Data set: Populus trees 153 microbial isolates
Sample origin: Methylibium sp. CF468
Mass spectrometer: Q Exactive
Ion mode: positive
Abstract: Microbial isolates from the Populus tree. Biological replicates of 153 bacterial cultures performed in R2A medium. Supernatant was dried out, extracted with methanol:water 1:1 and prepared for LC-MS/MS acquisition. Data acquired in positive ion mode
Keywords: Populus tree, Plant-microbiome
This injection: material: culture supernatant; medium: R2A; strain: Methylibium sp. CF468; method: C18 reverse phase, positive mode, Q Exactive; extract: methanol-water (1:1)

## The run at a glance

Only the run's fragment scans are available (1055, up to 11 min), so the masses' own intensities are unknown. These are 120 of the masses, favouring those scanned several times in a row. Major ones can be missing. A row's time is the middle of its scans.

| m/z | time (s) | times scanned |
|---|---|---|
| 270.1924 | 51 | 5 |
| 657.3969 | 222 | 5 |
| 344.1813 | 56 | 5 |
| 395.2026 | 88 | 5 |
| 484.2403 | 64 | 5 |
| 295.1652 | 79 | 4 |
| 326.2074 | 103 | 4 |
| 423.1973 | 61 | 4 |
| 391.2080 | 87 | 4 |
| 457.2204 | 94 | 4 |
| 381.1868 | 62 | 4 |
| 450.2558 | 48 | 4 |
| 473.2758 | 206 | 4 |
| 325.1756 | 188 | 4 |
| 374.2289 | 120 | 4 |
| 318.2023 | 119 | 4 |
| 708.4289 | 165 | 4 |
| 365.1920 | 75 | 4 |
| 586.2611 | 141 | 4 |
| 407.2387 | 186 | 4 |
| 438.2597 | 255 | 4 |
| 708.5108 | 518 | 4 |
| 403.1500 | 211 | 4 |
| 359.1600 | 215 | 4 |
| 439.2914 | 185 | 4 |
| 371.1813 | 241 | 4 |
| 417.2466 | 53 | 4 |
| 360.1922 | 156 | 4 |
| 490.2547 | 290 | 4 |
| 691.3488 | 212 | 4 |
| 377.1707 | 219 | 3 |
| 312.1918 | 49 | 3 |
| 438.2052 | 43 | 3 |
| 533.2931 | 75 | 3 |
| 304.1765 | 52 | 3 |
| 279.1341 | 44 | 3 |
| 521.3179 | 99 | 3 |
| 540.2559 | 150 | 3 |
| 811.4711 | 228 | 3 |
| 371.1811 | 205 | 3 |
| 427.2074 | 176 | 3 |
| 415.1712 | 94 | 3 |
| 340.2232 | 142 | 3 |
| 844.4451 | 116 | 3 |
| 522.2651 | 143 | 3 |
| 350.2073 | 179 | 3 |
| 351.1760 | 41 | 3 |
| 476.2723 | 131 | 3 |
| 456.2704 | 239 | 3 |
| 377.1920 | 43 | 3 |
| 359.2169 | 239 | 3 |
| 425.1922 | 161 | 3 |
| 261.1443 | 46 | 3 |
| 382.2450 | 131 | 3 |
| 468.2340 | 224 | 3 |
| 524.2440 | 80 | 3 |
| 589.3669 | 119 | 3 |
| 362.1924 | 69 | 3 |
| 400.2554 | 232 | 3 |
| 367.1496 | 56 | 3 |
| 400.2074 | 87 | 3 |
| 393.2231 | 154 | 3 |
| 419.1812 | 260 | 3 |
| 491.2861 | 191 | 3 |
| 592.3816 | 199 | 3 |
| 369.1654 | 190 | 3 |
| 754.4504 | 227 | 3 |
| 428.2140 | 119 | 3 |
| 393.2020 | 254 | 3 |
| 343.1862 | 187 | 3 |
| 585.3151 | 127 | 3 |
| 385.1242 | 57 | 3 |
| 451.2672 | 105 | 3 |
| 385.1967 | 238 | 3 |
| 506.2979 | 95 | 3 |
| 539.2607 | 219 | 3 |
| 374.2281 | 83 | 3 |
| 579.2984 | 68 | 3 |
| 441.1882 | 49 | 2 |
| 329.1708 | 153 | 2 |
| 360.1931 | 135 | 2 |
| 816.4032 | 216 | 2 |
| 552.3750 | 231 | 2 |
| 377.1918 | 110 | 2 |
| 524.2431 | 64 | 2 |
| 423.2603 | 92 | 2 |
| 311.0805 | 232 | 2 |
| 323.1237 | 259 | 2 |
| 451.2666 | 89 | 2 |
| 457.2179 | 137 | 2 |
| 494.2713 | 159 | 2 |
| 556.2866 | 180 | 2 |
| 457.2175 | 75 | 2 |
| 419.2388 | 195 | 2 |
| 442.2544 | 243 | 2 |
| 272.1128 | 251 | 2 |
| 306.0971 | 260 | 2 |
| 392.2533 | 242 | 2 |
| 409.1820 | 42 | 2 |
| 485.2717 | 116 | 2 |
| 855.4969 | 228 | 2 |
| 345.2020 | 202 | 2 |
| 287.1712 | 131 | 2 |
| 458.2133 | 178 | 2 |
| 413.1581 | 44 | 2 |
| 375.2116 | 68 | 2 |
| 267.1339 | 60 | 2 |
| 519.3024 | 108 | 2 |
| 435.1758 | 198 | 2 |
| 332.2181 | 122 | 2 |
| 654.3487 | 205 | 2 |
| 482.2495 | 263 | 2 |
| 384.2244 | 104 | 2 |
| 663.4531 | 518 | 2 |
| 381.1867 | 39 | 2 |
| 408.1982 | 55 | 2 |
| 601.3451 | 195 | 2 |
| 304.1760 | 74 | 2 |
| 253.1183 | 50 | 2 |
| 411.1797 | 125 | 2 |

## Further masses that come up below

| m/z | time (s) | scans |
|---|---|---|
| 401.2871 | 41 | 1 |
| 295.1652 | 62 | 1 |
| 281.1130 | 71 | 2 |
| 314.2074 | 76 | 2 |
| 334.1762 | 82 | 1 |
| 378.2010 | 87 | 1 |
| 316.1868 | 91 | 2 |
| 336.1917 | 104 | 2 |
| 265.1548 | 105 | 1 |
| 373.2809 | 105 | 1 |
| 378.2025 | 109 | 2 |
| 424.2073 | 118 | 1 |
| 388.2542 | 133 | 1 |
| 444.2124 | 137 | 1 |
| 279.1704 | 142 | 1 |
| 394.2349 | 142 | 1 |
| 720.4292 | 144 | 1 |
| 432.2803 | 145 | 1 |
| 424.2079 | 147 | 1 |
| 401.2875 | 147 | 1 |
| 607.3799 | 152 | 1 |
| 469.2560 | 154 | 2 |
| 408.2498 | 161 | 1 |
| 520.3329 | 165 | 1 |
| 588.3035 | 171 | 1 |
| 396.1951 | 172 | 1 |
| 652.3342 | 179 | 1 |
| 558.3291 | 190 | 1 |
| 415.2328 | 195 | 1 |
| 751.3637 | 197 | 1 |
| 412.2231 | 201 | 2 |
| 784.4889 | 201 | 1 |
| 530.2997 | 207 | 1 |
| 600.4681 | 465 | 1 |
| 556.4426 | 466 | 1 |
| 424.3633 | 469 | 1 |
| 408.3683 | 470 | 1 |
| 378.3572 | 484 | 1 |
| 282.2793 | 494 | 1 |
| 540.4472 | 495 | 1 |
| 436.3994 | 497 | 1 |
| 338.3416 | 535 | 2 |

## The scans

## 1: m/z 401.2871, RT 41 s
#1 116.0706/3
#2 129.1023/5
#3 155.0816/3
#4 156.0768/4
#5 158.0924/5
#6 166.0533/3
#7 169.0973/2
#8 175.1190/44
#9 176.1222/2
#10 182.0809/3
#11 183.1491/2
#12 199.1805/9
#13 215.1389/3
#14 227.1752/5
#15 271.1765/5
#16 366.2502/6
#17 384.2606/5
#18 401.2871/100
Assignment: Tentatively CCCCC(NC(=O)C(N)C(C)CC)C(=O)NC(CCCN=C(N)N)C(=O)O or a related isomer (C18H36N6O4, [M+H]+). (p = 0.52). Class: Polypeptides.
Peak formulas, by exact mass: 401.2871: precursor; 384.2606: C18H34N5O4+; 366.2502: C18H32N5O3+; 271.1765: C12H23N4O3+; 227.1752: C12H23N2O2+; 215.1389: C10H19N2O3+; 199.1805: C11H23N2O+; 183.1491: C10H19N2O+; 182.0809: C9H12NO3+; 175.1190: C6H15N4O2+; 169.0973: C8H13N2O2+; 158.0924: C6H12N3O2+; 156.0768: C6H10N3O2+; 155.0816: C7H11N2O2+; 116.0706: C5H10NO2+

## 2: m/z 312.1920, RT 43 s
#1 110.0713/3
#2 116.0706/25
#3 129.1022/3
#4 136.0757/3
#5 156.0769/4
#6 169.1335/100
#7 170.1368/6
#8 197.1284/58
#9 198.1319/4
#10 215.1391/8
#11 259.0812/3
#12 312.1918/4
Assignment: Tentatively Pro-Val-Pro, CC(C)C(NC(=O)C1CCCN1)C(=O)N1CCCC1C(=O)O or a related isomer (C15H25N3O4, [M+H]+). (p = 0.52). Class: Carboxylic acids and derivatives.
Chance of each structure for C15H25N3O4 [M+H]+: 0.42 Pro-Val-Pro, CC(C)C(NC(=O)C1CCCN1)C(=O)N1CCCC1C(=O)O; 0.11 Val-pro-pro, CC(C)C(N)C(=O)N1CCCC1C(=O)N1CCCC1C(=O)O; 0.47 not listed
Peak formulas, by exact mass: 312.1918: precursor; 215.1391: C10H19N2O3+; 197.1284: C10H17N2O2+; 169.1335: C9H17N2O+; 116.0706: C5H10NO2+

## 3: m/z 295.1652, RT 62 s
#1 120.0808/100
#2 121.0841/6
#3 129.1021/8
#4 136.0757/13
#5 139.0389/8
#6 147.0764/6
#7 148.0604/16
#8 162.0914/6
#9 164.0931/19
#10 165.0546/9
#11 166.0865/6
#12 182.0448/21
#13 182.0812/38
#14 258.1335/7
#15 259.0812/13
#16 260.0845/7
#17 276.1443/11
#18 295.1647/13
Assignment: Tentatively H-Tyr-Leu-OH, CC(C)CC(NC(=O)C(N)Cc1ccc(O)cc1)C(=O)O or a related isomer (C15H22N2O4, [M+H]+). (p = 0.55).
Peak formulas, by exact mass: 295.1647: precursor; 182.0812: C9H12NO3+; 182.0448: C8H8NO4+; 166.0865: C9H12NO2+; 165.0546: C9H9O3+; 162.0914: C10H12NO+; 148.0604: C5H10NO4+; 147.0764: C5H11N2O3+; 139.0389: C7H7O3+; 136.0757: C8H10NO+

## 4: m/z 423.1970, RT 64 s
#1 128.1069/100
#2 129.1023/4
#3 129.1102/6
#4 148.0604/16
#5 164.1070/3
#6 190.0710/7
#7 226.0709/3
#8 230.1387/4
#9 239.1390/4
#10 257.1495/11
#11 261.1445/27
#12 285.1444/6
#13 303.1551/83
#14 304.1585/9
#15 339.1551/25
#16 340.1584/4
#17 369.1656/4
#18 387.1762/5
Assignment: Tentatively N-Fructosyl isoleucylglutamate, CCC(C)C(NCC1(O)OCC(O)C(O)C1O)C(=O)NC(CCC(=O)O)C(=O)O or a related isomer (C17H30N2O10, [M+H]+). (p = 0.52).
Peak formulas, by exact mass: 387.1762: C17H27N2O8+; 369.1656: C17H25N2O7+; 339.1551: C16H23N2O6+; 303.1551: C13H23N2O6+; 285.1444: C13H21N2O5+; 261.1445: C11H21N2O5+; 257.1495: C12H21N2O4+; 190.0710: C7H12NO5+; 148.0604: C5H10NO4+; 128.1069: C7H14NO+

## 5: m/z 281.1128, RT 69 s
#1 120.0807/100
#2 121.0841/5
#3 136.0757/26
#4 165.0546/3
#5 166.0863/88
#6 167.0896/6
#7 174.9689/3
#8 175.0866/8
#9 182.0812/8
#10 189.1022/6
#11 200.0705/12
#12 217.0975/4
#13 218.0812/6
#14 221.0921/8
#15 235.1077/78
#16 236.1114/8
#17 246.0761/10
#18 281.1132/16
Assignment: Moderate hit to Asp-Phe, NC(CC(=O)O)C(O)=NC(Cc1ccccc1)C(=O)O; C13H16N2O5 as [M+H]+. The formula is firmer than the structure. Class: Carboxylic acids and derivatives.
Peak formulas, by exact mass: 281.1132: precursor; 246.0761: C13H12NO4+; 235.1077: C12H15N2O3+; 221.0921: C11H13N2O3+; 218.0812: C12H12NO3+; 217.0975: C12H13N2O2+; 200.0705: C12H10NO2+; 189.1022: C11H13N2O+; 175.0866: C10H11N2O+; 166.0863: C9H12NO2+

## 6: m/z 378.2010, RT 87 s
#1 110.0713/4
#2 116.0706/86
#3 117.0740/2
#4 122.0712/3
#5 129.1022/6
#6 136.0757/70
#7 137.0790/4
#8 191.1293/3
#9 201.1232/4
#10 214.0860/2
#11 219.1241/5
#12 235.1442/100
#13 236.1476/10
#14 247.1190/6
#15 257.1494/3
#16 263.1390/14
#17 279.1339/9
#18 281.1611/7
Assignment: Tentatively Tyr-Val-Pro, CC(C)C(NC(=O)C(N)Cc1ccc(O)cc1)C(=O)N1CCCC1C(=O)O or a related isomer (C19H27N3O5, [M+H]+). (p = 0.69). Class: Carboxylic acids and derivatives.
Peak formulas, by exact mass: 279.1339: C14H19N2O4+; 263.1390: C14H19N2O3+; 235.1442: C13H19N2O2+; 136.0757: C8H10NO+; 116.0706: C5H10NO2+

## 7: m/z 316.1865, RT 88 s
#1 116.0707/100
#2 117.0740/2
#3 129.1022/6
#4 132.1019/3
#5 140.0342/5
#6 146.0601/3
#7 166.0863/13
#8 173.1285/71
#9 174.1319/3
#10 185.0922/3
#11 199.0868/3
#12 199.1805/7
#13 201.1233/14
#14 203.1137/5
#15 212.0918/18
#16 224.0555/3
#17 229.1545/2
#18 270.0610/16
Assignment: Tentatively Leu-Ser-Pro, CC(C)CC(N)C(=O)NC(CO)C(=O)N1CCCC1C(=O)O or a related isomer (C14H25N3O5, [M+H]+). (p = 0.51).
Peak formulas, by exact mass: 212.0918: C10H14NO4+; 201.1233: C9H17N2O3+; 199.1805: C11H23N2O+; 173.1285: C8H17N2O2+; 166.0863: C9H12NO2+; 140.0342: C6H6NO3+; 116.0707: C5H10NO2+

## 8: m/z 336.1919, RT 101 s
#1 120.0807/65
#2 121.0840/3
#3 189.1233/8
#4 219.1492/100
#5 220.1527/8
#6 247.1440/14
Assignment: Tentatively Phe-Val-Ala, CC(NC(=O)C(NC(=O)C(N)Cc1ccccc1)C(C)C)C(=O)O or a related isomer (C17H25N3O4, [M+H]+). (p = 0.51).
Chance of each structure for C17H25N3O4 [M+H]+: 0.35 Phe-Val-Ala, CC(NC(=O)C(NC(=O)C(N)Cc1ccccc1)C(C)C)C(=O)O; 0.65 not listed
Peak formulas, by exact mass: 247.1440: C14H19N2O2+; 219.1492: C13H19N2O+; 189.1233: C8H17N2O3+

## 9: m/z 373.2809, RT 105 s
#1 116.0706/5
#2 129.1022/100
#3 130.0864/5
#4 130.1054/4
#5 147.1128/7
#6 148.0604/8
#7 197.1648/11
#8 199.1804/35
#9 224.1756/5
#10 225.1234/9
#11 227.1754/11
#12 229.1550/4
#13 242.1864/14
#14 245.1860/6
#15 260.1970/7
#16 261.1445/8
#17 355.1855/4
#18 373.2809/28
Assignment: Tentatively Leu-Lys-Leu, CC(C)CC(N)C(=O)NC(CCCCN)C(=O)NC(CC(C)C)C(=O)O or a related isomer (C18H36N4O4, [M+H]+). (p = 0.52).
Peak formulas, by exact mass: 373.2809: precursor; 260.1970: C12H26N3O3+; 245.1860: C12H25N2O3+; 242.1864: C12H24N3O2+; 227.1754: C12H23N2O2+; 224.1756: C12H22N3O+; 199.1804: C11H23N2O+; 197.1648: C11H21N2O+; 148.0604: C5H10NO4+; 147.1128: C6H15N2O2+; 130.0864: C6H12NO2+; 116.0706: C5H10NO2+

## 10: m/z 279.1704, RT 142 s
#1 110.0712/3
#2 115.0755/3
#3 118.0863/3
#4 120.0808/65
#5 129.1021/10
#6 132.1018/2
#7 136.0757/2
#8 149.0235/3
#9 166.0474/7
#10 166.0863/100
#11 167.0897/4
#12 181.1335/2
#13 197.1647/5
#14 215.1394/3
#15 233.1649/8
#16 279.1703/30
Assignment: Tentatively H-Leu-Phe-OH, CC(C)CC(N)C(=O)NC(Cc1ccccc1)C(=O)O or a related isomer (C15H22N2O3, [M+H]+). (p = 0.58). Class: Carboxylic acids and derivatives.
Peak formulas, by exact mass: 279.1703: precursor; 233.1649: C14H21N2O+; 197.1647: C11H21N2O+; 166.0863: C9H12NO2+

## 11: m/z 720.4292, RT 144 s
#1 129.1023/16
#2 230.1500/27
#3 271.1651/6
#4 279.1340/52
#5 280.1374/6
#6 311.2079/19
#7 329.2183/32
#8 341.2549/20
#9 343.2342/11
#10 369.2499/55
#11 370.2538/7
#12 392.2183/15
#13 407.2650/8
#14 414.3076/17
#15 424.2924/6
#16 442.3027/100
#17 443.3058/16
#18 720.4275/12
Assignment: Tentatively CCC(C)C(NC(=O)C(NC(=O)C(CCCCN)NC(=O)C(N)C(C)O)C(C)C)C(=O)N1CCCC1C(=O)NC(Cc1ccc(O)cc1)C(=O)O or a related isomer (C35H57N7O9, [M+H]+). (p = 0.50).
Peak formulas, by exact mass: 720.4275: precursor; 414.3076: C20H40N5O4+; 343.2342: C16H31N4O4+; 341.2549: C17H33N4O3+; 329.2183: C15H29N4O4+; 279.1340: C14H19N2O4+; 271.1651: C13H23N2O4+; 230.1500: C10H20N3O3+

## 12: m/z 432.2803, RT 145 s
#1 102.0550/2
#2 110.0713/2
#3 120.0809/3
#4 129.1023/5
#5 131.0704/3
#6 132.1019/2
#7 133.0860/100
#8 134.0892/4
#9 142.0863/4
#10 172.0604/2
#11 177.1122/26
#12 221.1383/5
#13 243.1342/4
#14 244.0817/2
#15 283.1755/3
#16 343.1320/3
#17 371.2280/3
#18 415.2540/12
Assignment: Likely Nonaethylene glycol, OCCOCCOCCOCCOCCOCCOCCOCCOCCO (C18H38O10, [M+NH4]+). (p = 0.89). Class: Organooxygen compounds.
Chance of each structure for C18H38O10 [M+NH4]+: 0.89 Nonaethylene glycol, OCCOCCOCCOCCOCCOCCOCCOCCOCCO; 0.11 not listed
Peak formulas, by exact mass: 415.2540: C18H39O10+; 221.1383: C10H21O5+ (*CCOCCOCCOCCOCCO); 177.1122: C8H17O4+ (*CCOCCOCCOCCO); 133.0860: C6H13O3+ (*CCOCCOCCO)

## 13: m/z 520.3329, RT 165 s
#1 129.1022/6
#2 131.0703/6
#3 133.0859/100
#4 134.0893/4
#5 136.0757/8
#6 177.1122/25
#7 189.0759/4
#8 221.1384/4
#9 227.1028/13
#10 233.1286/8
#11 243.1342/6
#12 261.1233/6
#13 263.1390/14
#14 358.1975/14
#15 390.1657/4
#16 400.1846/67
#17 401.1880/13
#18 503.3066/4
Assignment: Likely undecaethylene glycol, OCCOCCOCCOCCOCCOCCOCCOCCOCCOCCOCCO or a close isomer (C22H46O12, [M+NH4]+). (p = 0.75).
Chance of each structure for C22H46O12 [M+NH4]+: 0.37 undecaethylene glycol, OCCOCCOCCOCCOCCOCCOCCOCCOCCOCCOCCO; 0.63 not listed
Peak formulas, by exact mass: 503.3066: C22H47O12+; 221.1384: C10H21O5+; 177.1122: C8H17O4+; 133.0859: C6H13O3+; 131.0703: C6H11O3+

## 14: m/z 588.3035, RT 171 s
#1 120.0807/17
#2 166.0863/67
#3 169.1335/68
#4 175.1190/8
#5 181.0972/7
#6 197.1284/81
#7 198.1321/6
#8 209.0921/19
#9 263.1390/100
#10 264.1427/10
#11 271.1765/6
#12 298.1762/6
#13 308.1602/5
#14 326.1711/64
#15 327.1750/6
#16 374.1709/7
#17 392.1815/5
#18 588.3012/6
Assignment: Likely CC(C)C(NC(=O)C1CCCN1)C(=O)NC(CCC(=O)O)C(=O)N1CCCC1C(=O)NC(Cc1ccccc1)C(=O)O or a close isomer (C29H41N5O8, [M+H]+). (p = 0.80).
Peak formulas, by exact mass: 588.3012: precursor; 392.1815: C19H26N3O6+; 374.1709: C19H24N3O5+; 326.1711: C15H24N3O5+; 308.1602: C15H22N3O4+; 298.1762: C14H24N3O4+; 271.1765: C12H23N4O3+; 263.1390: C14H19N2O3+; 209.0921: C10H13N2O3+; 197.1284: C10H17N2O2+; 181.0972: C9H13N2O2+; 175.1190: C6H15N4O2+; 169.1335: C9H17N2O+; 166.0863: C9H12NO2+

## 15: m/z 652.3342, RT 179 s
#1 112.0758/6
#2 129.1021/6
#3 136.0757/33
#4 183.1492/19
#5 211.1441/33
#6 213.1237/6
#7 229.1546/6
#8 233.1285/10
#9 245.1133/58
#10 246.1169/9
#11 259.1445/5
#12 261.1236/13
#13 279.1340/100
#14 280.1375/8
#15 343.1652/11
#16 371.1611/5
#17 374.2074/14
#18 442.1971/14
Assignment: Tentatively CC(C)CC(N)C(=O)N1CCCC1C(=O)NC(Cc1ccc(O)cc1)C(=O)N1CCCC1C(=O)NC(Cc1ccc(O)cc1)C(=O)O or a related isomer (C34H45N5O8, [M+H]+). (p = 0.51).
Chance of each structure for C34H45N5O8 [M+H]+: 0.24 CC(C)CC(N)C(=O)N1CCCC1C(=O)NC(Cc1ccc(O)cc1)C(=O)N1CCCC1C(=O)NC(Cc1ccc(O)cc1)C(=O)O; 0.04 CCC(C)C(N)C(=O)N1CCCC1C(=O)NC(Cc1ccc(O)cc1)C(=O)N1CCCC1C(=O)NC(Cc1ccc(O)cc1)C(=O)O (in silico); 0.72 not listed
Peak formulas, by exact mass: 442.1971: C23H28N3O6+; 374.2074: C20H28N3O4+; 371.1611: C20H23N2O5+; 343.1652: C19H23N2O4+; 279.1340: C14H19N2O4+; 261.1236: C14H17N2O3+; 259.1445: C15H19N2O2+; 245.1133: C10H17N2O5+; 233.1285: C13H17N2O2+; 229.1546: C11H21N2O3+; 213.1237: C10H17N2O3+; 211.1441: C11H19N2O2+; 183.1492: C10H19N2O+; 136.0757: C8H10NO+; 112.0758: C6H10NO+

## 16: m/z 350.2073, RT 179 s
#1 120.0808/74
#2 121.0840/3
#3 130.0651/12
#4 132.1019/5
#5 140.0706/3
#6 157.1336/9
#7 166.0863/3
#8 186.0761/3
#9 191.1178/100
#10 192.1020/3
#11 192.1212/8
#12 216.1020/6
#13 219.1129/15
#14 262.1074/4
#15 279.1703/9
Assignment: Tentatively Leu-Ala-Phe, CC(C)CC(N)C(=O)NC(C)C(=O)NC(Cc1ccccc1)C(=O)O or a related isomer (C18H27N3O4, [M+H]+). (p = 0.51).
Peak formulas, by exact mass: 279.1703: C15H23N2O3+; 219.1129: C12H15N2O2+; 216.1020: C13H14NO2+; 191.1178: C11H15N2O+; 157.1336: C8H17N2O+; 132.1019: C6H14NO2+; 130.0651: C9H8N+

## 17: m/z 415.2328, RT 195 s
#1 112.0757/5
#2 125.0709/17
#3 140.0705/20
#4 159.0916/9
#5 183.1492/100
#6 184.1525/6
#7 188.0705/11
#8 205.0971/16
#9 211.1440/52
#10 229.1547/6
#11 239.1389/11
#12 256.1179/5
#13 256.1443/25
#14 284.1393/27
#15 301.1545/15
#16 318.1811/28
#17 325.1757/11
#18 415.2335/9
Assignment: Tentatively CC(C)CC(NC(=O)C1CCCN1)C(=O)NC(Cc1c[nH]c2ccccc12)C(=O)O or a related isomer (C22H30N4O4, [M+H]+). (p = 0.51).
Peak formulas, by exact mass: 415.2335: precursor; 318.1811: C17H24N3O3+; 301.1545: C17H21N2O3+; 284.1393: C16H18N3O2+; 256.1443: C15H18N3O+; 239.1389: C12H19N2O3+; 229.1547: C11H21N2O3+; 211.1440: C11H19N2O2+; 205.0971: C11H13N2O2+; 188.0705: C11H10NO2+; 183.1492: C10H19N2O+; 159.0916: C10H11N2+; 140.0705: C7H10NO2+; 125.0709: C6H9N2O+; 112.0757: C6H10NO+

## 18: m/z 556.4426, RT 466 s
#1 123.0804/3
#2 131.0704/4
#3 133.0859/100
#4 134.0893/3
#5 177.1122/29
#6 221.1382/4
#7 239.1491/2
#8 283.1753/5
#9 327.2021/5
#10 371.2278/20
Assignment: Tentatively Octaethylene glycol monododecyl ether, CCCCCCCCCCCCOCCOCCOCCOCCOCCOCCOCCOCCO or a related isomer (C28H58O9, [M+NH4]+). (p = 0.68). Class: Organooxygen compounds.
Peak formulas, by exact mass: 371.2278: C16H35O9+; 327.2021: C14H31O8+; 283.1753: C12H27O7+; 221.1382: C10H21O5+; 177.1122: C8H17O4+; 133.0859: C6H13O3+

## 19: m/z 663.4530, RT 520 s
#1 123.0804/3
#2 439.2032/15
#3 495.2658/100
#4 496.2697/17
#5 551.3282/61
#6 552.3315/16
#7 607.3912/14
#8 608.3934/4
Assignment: Likely Tris(2,4-di-tert-butylphenyl)phosphate, CC(C)(C)c1ccc(OP(=O)(Oc2ccc(C(C)(C)C)cc2C(C)(C)C)Oc2ccc(C(C)(C)C)cc2C(C)(C)C)c(C(C)(C)C)c1 (C42H63O4P, [M+H]+). (p = 0.84). Class: Organic phosphoric acids and derivatives.
Chance of each structure for C42H63O4P [M+H]+: 0.84 Tris(2,4-di-tert-butylphenyl)phosphate, CC(C)(C)c1ccc(OP(=O)(Oc2ccc(C(C)(C)C)cc2C(C)(C)C)Oc2ccc(C(C)(C)C)cc2C(C)(C)C)c(C(C)(C)C)c1; 0.16 not listed
Peak formulas, by exact mass: 607.3912: C38H56O4P+; 551.3282: C34H48O4P+; 495.2658: C30H40O4P+; 439.2032: C26H32O4P+

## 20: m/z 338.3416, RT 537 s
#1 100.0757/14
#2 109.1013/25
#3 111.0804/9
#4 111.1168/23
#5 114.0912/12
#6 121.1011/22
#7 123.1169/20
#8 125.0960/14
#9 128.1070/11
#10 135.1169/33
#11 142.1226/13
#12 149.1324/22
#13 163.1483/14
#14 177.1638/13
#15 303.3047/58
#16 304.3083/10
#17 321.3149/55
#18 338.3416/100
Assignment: [M+H]+ of FA 22:1 amide, C22H43NO; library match, given at the level the spectrum supports. Class: fatty acid amide.
Peak formulas, by exact mass: 338.3416: precursor; 321.3149: C22H41O+; 303.3047: C22H39+; 177.1638: C13H21+; 163.1483: C12H19+; 149.1324: C11H17+; 142.1226: C8H16NO+; 135.1169: C10H15+; 128.1070: C7H14NO+; 123.1169: C9H15+; 121.1011: C9H13+; 114.0912: C6H12NO+; 111.1168: C8H15+; 109.1013: C8H13+

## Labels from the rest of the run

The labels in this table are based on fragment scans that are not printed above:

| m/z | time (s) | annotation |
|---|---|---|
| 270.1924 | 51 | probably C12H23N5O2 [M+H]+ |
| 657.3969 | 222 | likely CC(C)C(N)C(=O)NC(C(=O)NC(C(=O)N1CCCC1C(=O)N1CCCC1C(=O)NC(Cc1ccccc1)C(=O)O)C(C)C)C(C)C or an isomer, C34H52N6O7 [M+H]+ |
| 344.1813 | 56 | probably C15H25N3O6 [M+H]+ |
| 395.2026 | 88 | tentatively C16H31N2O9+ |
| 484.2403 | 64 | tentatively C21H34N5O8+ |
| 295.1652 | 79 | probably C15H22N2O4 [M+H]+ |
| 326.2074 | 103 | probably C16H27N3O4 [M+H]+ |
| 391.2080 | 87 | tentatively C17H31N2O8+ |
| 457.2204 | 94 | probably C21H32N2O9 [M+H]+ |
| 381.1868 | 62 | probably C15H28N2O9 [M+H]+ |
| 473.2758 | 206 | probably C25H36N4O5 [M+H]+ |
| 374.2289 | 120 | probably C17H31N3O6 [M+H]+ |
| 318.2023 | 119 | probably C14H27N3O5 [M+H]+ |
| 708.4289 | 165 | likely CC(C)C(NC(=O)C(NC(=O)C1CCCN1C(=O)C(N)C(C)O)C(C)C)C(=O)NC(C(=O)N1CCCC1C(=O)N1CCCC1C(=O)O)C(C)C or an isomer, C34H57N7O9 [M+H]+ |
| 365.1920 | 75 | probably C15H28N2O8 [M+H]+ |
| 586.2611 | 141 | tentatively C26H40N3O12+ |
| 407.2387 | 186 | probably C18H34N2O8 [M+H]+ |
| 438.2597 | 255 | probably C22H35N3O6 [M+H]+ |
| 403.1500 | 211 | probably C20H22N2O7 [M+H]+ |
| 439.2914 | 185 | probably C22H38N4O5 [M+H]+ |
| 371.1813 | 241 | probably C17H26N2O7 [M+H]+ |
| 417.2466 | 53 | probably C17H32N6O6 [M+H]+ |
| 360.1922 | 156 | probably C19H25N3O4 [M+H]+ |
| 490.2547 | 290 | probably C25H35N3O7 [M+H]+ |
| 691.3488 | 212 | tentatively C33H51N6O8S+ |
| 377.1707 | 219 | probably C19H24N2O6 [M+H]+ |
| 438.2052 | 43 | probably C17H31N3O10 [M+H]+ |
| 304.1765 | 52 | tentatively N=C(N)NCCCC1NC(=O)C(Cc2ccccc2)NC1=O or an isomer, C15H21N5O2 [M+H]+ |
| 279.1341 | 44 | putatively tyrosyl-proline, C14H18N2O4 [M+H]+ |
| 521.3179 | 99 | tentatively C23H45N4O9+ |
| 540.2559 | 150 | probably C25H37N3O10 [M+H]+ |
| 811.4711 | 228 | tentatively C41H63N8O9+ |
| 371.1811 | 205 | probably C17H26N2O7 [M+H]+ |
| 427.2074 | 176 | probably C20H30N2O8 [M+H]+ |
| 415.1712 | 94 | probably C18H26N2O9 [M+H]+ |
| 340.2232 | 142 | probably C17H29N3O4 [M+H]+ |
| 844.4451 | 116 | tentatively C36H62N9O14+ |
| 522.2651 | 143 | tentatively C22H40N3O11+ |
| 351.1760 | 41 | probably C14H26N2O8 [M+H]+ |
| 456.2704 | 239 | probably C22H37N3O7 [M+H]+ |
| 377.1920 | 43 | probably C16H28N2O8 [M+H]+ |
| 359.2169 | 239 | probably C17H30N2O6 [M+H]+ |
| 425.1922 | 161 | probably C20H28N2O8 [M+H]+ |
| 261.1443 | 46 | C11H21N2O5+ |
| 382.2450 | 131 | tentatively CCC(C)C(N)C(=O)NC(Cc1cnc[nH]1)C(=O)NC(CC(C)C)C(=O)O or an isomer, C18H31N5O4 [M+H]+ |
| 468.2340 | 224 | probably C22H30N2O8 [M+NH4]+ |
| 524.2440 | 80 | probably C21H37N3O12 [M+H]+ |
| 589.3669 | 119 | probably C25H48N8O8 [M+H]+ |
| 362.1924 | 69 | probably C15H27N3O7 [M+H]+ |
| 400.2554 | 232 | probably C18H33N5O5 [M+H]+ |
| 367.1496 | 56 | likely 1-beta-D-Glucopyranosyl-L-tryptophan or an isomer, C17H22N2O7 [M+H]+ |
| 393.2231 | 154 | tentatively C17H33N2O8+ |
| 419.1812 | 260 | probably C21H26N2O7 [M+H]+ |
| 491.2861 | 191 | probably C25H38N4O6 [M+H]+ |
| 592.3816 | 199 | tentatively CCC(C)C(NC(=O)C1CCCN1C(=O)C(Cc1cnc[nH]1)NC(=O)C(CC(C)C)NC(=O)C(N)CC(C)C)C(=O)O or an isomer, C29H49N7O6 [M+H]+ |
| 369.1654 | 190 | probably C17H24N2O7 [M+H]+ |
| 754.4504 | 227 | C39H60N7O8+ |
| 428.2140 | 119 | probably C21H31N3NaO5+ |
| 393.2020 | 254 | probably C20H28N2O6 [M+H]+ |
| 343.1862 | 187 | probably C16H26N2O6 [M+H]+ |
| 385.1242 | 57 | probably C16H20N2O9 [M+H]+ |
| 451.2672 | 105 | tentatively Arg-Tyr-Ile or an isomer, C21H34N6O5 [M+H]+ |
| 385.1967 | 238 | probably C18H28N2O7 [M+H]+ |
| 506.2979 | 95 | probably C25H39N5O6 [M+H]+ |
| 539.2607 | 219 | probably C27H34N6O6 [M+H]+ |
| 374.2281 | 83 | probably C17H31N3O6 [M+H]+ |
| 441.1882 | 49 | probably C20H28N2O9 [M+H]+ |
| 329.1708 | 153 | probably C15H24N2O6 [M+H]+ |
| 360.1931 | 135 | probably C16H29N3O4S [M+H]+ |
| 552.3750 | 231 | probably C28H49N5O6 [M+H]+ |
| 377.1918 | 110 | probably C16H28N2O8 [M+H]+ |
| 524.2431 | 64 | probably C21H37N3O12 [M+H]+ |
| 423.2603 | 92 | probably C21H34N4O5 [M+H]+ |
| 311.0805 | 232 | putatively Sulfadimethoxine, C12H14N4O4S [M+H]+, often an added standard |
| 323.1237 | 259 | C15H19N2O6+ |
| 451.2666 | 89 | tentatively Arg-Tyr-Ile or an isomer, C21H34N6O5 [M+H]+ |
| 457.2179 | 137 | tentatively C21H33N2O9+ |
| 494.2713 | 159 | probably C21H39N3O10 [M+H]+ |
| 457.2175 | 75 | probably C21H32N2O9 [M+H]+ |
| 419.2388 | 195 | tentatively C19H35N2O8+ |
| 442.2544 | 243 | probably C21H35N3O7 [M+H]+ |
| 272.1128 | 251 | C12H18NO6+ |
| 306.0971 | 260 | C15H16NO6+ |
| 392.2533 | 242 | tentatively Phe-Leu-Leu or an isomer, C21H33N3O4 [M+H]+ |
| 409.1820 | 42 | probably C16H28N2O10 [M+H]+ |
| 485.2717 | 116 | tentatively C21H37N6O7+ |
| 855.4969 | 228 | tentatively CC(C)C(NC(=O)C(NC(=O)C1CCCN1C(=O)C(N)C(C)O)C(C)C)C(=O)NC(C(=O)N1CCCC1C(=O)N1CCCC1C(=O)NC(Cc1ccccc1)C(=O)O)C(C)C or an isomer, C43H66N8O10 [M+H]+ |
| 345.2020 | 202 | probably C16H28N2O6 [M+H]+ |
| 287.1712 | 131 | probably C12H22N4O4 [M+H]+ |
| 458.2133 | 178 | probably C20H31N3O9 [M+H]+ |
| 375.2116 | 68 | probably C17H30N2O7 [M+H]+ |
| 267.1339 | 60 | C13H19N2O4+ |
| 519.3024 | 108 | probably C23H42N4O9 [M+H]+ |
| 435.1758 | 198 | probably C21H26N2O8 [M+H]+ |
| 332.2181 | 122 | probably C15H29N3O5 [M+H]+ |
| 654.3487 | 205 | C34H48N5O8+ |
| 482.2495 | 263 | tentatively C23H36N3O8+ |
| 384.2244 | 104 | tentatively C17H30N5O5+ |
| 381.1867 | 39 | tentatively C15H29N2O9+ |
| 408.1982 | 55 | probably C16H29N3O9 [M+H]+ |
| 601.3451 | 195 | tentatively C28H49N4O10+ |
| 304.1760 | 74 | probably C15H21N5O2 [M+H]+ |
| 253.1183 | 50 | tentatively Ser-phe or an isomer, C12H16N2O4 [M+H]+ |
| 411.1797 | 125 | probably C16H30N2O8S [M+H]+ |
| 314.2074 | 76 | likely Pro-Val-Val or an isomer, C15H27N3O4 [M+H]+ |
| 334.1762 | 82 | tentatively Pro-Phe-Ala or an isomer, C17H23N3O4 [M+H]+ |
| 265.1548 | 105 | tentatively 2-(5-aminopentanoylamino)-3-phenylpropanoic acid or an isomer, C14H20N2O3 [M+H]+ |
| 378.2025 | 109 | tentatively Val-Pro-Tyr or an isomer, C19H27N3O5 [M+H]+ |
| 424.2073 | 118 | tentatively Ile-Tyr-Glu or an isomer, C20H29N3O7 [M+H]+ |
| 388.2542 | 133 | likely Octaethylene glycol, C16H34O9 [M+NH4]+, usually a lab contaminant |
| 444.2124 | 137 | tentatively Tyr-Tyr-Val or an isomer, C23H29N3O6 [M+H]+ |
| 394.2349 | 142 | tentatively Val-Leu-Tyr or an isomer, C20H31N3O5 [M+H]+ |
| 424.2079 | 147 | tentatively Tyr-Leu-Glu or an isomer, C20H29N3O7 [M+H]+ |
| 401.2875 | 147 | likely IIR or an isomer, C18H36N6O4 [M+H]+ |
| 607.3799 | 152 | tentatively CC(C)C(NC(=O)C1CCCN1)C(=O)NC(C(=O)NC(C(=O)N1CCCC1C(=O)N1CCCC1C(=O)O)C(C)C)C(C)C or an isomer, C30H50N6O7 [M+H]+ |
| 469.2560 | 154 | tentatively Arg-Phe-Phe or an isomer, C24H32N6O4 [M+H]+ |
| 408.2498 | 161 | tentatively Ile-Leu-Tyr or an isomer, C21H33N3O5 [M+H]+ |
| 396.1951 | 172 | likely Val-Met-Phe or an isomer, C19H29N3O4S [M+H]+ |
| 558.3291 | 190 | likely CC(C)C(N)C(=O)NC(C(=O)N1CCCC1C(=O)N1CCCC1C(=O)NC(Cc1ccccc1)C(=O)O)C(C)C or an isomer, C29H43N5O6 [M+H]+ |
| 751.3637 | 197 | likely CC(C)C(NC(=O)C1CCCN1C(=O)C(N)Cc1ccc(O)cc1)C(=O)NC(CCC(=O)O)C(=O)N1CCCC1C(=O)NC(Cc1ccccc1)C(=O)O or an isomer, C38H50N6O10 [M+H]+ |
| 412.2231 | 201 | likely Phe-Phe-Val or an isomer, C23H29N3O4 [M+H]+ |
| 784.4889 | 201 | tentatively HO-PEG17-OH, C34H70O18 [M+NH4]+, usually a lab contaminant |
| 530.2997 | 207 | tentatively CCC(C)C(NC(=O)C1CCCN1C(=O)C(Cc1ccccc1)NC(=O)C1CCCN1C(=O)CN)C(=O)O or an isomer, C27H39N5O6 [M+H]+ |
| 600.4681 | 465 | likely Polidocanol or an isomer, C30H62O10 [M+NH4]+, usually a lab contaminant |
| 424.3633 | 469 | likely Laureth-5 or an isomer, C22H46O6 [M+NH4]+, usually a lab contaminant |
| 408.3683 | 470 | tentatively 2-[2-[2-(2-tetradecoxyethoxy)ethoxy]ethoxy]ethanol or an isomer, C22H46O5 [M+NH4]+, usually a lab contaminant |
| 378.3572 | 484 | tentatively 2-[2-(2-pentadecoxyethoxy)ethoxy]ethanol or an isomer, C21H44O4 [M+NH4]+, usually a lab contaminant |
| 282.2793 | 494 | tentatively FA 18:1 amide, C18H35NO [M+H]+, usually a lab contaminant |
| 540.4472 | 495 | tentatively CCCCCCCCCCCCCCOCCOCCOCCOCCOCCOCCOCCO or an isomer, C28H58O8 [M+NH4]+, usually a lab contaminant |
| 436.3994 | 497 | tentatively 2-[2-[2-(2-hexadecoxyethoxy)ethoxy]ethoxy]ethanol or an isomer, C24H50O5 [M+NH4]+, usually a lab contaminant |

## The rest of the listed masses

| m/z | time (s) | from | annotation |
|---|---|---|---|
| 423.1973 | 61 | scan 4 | tentatively N-Fructosyl isoleucylglutamate or an isomer, C17H30N2O10 [M+H]+ |
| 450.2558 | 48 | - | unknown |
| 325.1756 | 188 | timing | probably [M+H-H2O]+ of the molecule that gives 343.1862 (C16H26N2O6) |
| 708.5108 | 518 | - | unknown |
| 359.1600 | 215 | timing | probably [M+H-H2O]+ of the molecule that gives 377.1707 (C19H24N2O6) |
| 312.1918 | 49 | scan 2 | tentatively Pro-Val-Pro or an isomer, C15H25N3O4 [M+H]+ |
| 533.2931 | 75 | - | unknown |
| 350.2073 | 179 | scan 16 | tentatively Leu-Ala-Phe or an isomer, C18H27N3O4 [M+H]+ |
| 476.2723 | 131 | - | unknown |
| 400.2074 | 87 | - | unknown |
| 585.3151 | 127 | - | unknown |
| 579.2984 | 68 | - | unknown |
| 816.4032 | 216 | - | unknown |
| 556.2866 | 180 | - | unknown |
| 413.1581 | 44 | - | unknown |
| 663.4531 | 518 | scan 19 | likely Tris(2,4-di-tert-butylphenyl)phosphate, C42H63O4P [M+H]+, usually a lab contaminant |
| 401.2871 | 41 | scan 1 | tentatively CCCCC(NC(=O)C(N)C(C)CC)C(=O)NC(CCCN=C(N)N)C(=O)O or an isomer, C18H36N6O4 [M+H]+ |
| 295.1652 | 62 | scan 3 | tentatively H-Tyr-Leu-OH or an isomer, C15H22N2O4 [M+H]+ |
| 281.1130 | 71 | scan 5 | tentatively Asp-Phe or an isomer, C13H16N2O5 [M+H]+ |
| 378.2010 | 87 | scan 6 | tentatively Tyr-Val-Pro or an isomer, C19H27N3O5 [M+H]+ |
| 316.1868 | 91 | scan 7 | tentatively Leu-Ser-Pro or an isomer, C14H25N3O5 [M+H]+ |
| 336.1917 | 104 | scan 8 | tentatively Phe-Val-Ala or an isomer, C17H25N3O4 [M+H]+ |
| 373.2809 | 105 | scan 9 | tentatively Leu-Lys-Leu or an isomer, C18H36N4O4 [M+H]+ |
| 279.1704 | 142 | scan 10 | tentatively H-Leu-Phe-OH or an isomer, C15H22N2O3 [M+H]+ |
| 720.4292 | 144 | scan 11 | tentatively CCC(C)C(NC(=O)C(NC(=O)C(CCCCN)NC(=O)C(N)C(C)O)C(C)C)C(=O)N1CCCC1C(=O)NC(Cc1ccc(O)cc1)C(=O)O or an isomer, C35H57N7O9 [M+H]+ |
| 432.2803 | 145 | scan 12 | likely Nonaethylene glycol, C18H38O10 [M+NH4]+, usually a lab contaminant |
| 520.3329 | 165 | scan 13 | likely undecaethylene glycol or an isomer, C22H46O12 [M+NH4]+, usually a lab contaminant |
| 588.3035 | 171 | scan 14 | likely CC(C)C(NC(=O)C1CCCN1)C(=O)NC(CCC(=O)O)C(=O)N1CCCC1C(=O)NC(Cc1ccccc1)C(=O)O or an isomer, C29H41N5O8 [M+H]+ |
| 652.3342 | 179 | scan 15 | tentatively CC(C)CC(N)C(=O)N1CCCC1C(=O)NC(Cc1ccc(O)cc1)C(=O)N1CCCC1C(=O)NC(Cc1ccc(O)cc1)C(=O)O or an isomer, C34H45N5O8 [M+H]+ |
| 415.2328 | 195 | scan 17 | tentatively CC(C)CC(NC(=O)C1CCCN1)C(=O)NC(Cc1c[nH]c2ccccc12)C(=O)O or an isomer, C22H30N4O4 [M+H]+ |
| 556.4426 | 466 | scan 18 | tentatively Octaethylene glycol monododecyl ether or an isomer, C28H58O9 [M+NH4]+, usually a lab contaminant |
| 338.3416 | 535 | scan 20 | putatively FA 22:1 amide, C22H43NO [M+H]+, usually a lab contaminant |

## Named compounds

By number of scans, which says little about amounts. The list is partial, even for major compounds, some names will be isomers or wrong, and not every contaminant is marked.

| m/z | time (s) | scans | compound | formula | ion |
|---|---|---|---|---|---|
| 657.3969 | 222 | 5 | likely CC(C)C(N)C(=O)NC(C(=O)NC(C(=O)N1CCCC1C(=O)N1CCCC1C(=O)NC(Cc1ccccc1)C(=O)O)C(C)C)C(C)C or an isomer | C34H52N6O7 | [M+H]+ |
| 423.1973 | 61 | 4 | tentatively N-Fructosyl isoleucylglutamate or an isomer | C17H30N2O10 | [M+H]+ |
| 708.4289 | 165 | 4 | likely CC(C)C(NC(=O)C(NC(=O)C1CCCN1C(=O)C(N)C(C)O)C(C)C)C(=O)NC(C(=O)N1CCCC1C(=O)N1CCCC1C(=O)O)C(C)C or an isomer | C34H57N7O9 | [M+H]+ |
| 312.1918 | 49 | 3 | tentatively Pro-Val-Pro or an isomer | C15H25N3O4 | [M+H]+ |
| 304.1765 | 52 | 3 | tentatively N=C(N)NCCCC1NC(=O)C(Cc2ccccc2)NC1=O or an isomer | C15H21N5O2 | [M+H]+ |
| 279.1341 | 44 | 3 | putatively tyrosyl-proline | C14H18N2O4 | [M+H]+ |
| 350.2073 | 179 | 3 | tentatively Leu-Ala-Phe or an isomer | C18H27N3O4 | [M+H]+ |
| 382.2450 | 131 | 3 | tentatively CCC(C)C(N)C(=O)NC(Cc1cnc[nH]1)C(=O)NC(CC(C)C)C(=O)O or an isomer | C18H31N5O4 | [M+H]+ |
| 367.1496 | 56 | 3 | likely 1-beta-D-Glucopyranosyl-L-tryptophan or an isomer | C17H22N2O7 | [M+H]+ |
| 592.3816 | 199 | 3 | tentatively CCC(C)C(NC(=O)C1CCCN1C(=O)C(Cc1cnc[nH]1)NC(=O)C(CC(C)C)NC(=O)C(N)CC(C)C)C(=O)O or an isomer | C29H49N7O6 | [M+H]+ |
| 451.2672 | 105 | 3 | tentatively Arg-Tyr-Ile or an isomer | C21H34N6O5 | [M+H]+ |
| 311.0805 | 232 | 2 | putatively Sulfadimethoxine, often an added standard | C12H14N4O4S | [M+H]+ |
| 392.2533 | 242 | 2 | tentatively Phe-Leu-Leu or an isomer | C21H33N3O4 | [M+H]+ |
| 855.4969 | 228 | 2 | tentatively CC(C)C(NC(=O)C(NC(=O)C1CCCN1C(=O)C(N)C(C)O)C(C)C)C(=O)NC(C(=O)N1CCCC1C(=O)N1CCCC1C(=O)NC(Cc1ccccc1)C(=O)O)C(C)C or an isomer | C43H66N8O10 | [M+H]+ |
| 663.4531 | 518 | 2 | likely Tris(2,4-di-tert-butylphenyl)phosphate, usually a lab contaminant | C42H63O4P | [M+H]+ |
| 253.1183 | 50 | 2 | tentatively Ser-phe or an isomer | C12H16N2O4 | [M+H]+ |
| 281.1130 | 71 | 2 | tentatively Asp-Phe or an isomer | C13H16N2O5 | [M+H]+ |
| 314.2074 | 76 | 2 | likely Pro-Val-Val or an isomer | C15H27N3O4 | [M+H]+ |
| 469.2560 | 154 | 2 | tentatively Arg-Phe-Phe or an isomer | C24H32N6O4 | [M+H]+ |
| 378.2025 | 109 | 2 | tentatively Val-Pro-Tyr or an isomer | C19H27N3O5 | [M+H]+ |
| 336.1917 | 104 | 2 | tentatively Phe-Val-Ala or an isomer | C17H25N3O4 | [M+H]+ |
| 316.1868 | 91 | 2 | tentatively Leu-Ser-Pro or an isomer | C14H25N3O5 | [M+H]+ |
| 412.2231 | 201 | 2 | likely Phe-Phe-Val or an isomer | C23H29N3O4 | [M+H]+ |
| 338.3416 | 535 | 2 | putatively FA 22:1 amide, usually a lab contaminant | C22H43NO | [M+H]+ |
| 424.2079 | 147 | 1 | tentatively Tyr-Leu-Glu or an isomer | C20H29N3O7 | [M+H]+ |
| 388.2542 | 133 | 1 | likely Octaethylene glycol, usually a lab contaminant | C16H34O9 | [M+NH4]+ |
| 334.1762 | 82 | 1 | tentatively Pro-Phe-Ala or an isomer | C17H23N3O4 | [M+H]+ |
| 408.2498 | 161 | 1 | tentatively Ile-Leu-Tyr or an isomer | C21H33N3O5 | [M+H]+ |
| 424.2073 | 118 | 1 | tentatively Ile-Tyr-Glu or an isomer | C20H29N3O7 | [M+H]+ |
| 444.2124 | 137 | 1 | tentatively Tyr-Tyr-Val or an isomer | C23H29N3O6 | [M+H]+ |
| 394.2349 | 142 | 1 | tentatively Val-Leu-Tyr or an isomer | C20H31N3O5 | [M+H]+ |
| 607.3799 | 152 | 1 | tentatively CC(C)C(NC(=O)C1CCCN1)C(=O)NC(C(=O)NC(C(=O)N1CCCC1C(=O)N1CCCC1C(=O)O)C(C)C)C(C)C or an isomer | C30H50N6O7 | [M+H]+ |
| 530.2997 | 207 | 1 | tentatively CCC(C)C(NC(=O)C1CCCN1C(=O)C(Cc1ccccc1)NC(=O)C1CCCN1C(=O)CN)C(=O)O or an isomer | C27H39N5O6 | [M+H]+ |
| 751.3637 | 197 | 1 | likely CC(C)C(NC(=O)C1CCCN1C(=O)C(N)Cc1ccc(O)cc1)C(=O)NC(CCC(=O)O)C(=O)N1CCCC1C(=O)NC(Cc1ccccc1)C(=O)O or an isomer | C38H50N6O10 | [M+H]+ |
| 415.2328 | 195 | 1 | tentatively CC(C)CC(NC(=O)C1CCCN1)C(=O)NC(Cc1c[nH]c2ccccc12)C(=O)O or an isomer | C22H30N4O4 | [M+H]+ |
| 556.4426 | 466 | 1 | tentatively Octaethylene glycol monododecyl ether or an isomer, usually a lab contaminant | C28H58O9 | [M+NH4]+ |
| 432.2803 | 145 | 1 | likely Nonaethylene glycol, usually a lab contaminant | C18H38O10 | [M+NH4]+ |
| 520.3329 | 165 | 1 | likely undecaethylene glycol or an isomer, usually a lab contaminant | C22H46O12 | [M+NH4]+ |
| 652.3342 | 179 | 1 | tentatively CC(C)CC(N)C(=O)N1CCCC1C(=O)NC(Cc1ccc(O)cc1)C(=O)N1CCCC1C(=O)NC(Cc1ccc(O)cc1)C(=O)O or an isomer | C34H45N5O8 | [M+H]+ |
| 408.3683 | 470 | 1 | tentatively 2-[2-[2-(2-tetradecoxyethoxy)ethoxy]ethoxy]ethanol or an isomer, usually a lab contaminant | C22H46O5 | [M+NH4]+ |
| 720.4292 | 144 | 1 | tentatively CCC(C)C(NC(=O)C(NC(=O)C(CCCCN)NC(=O)C(N)C(C)O)C(C)C)C(=O)N1CCCC1C(=O)NC(Cc1ccc(O)cc1)C(=O)O or an isomer | C35H57N7O9 | [M+H]+ |
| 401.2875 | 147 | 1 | likely IIR or an isomer | C18H36N6O4 | [M+H]+ |
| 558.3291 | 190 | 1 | likely CC(C)C(N)C(=O)NC(C(=O)N1CCCC1C(=O)N1CCCC1C(=O)NC(Cc1ccccc1)C(=O)O)C(C)C or an isomer | C29H43N5O6 | [M+H]+ |
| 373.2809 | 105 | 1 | tentatively Leu-Lys-Leu or an isomer | C18H36N4O4 | [M+H]+ |
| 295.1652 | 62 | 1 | tentatively H-Tyr-Leu-OH or an isomer | C15H22N2O4 | [M+H]+ |
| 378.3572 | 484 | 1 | tentatively 2-[2-(2-pentadecoxyethoxy)ethoxy]ethanol or an isomer, usually a lab contaminant | C21H44O4 | [M+NH4]+ |
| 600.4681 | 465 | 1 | likely Polidocanol or an isomer, usually a lab contaminant | C30H62O10 | [M+NH4]+ |
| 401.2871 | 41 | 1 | tentatively CCCCC(NC(=O)C(N)C(C)CC)C(=O)NC(CCCN=C(N)N)C(=O)O or an isomer | C18H36N6O4 | [M+H]+ |
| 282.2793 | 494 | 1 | tentatively FA 18:1 amide, usually a lab contaminant | C18H35NO | [M+H]+ |
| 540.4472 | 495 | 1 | tentatively CCCCCCCCCCCCCCOCCOCCOCCOCCOCCOCCOCCO or an isomer, usually a lab contaminant | C28H58O8 | [M+NH4]+ |
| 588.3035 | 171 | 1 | likely CC(C)C(NC(=O)C1CCCN1)C(=O)NC(CCC(=O)O)C(=O)N1CCCC1C(=O)NC(Cc1ccccc1)C(=O)O or an isomer | C29H41N5O8 | [M+H]+ |
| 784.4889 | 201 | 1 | tentatively HO-PEG17-OH, usually a lab contaminant | C34H70O18 | [M+NH4]+ |
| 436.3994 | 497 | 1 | tentatively 2-[2-[2-(2-hexadecoxyethoxy)ethoxy]ethoxy]ethanol or an isomer, usually a lab contaminant | C24H50O5 | [M+NH4]+ |
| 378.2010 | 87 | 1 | tentatively Tyr-Val-Pro or an isomer | C19H27N3O5 | [M+H]+ |
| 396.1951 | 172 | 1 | likely Val-Met-Phe or an isomer | C19H29N3O4S | [M+H]+ |
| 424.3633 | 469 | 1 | likely Laureth-5 or an isomer, usually a lab contaminant | C22H46O6 | [M+NH4]+ |
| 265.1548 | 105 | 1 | tentatively 2-(5-aminopentanoylamino)-3-phenylpropanoic acid or an isomer | C14H20N2O3 | [M+H]+ |
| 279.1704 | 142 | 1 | tentatively H-Leu-Phe-OH or an isomer | C15H22N2O3 | [M+H]+ |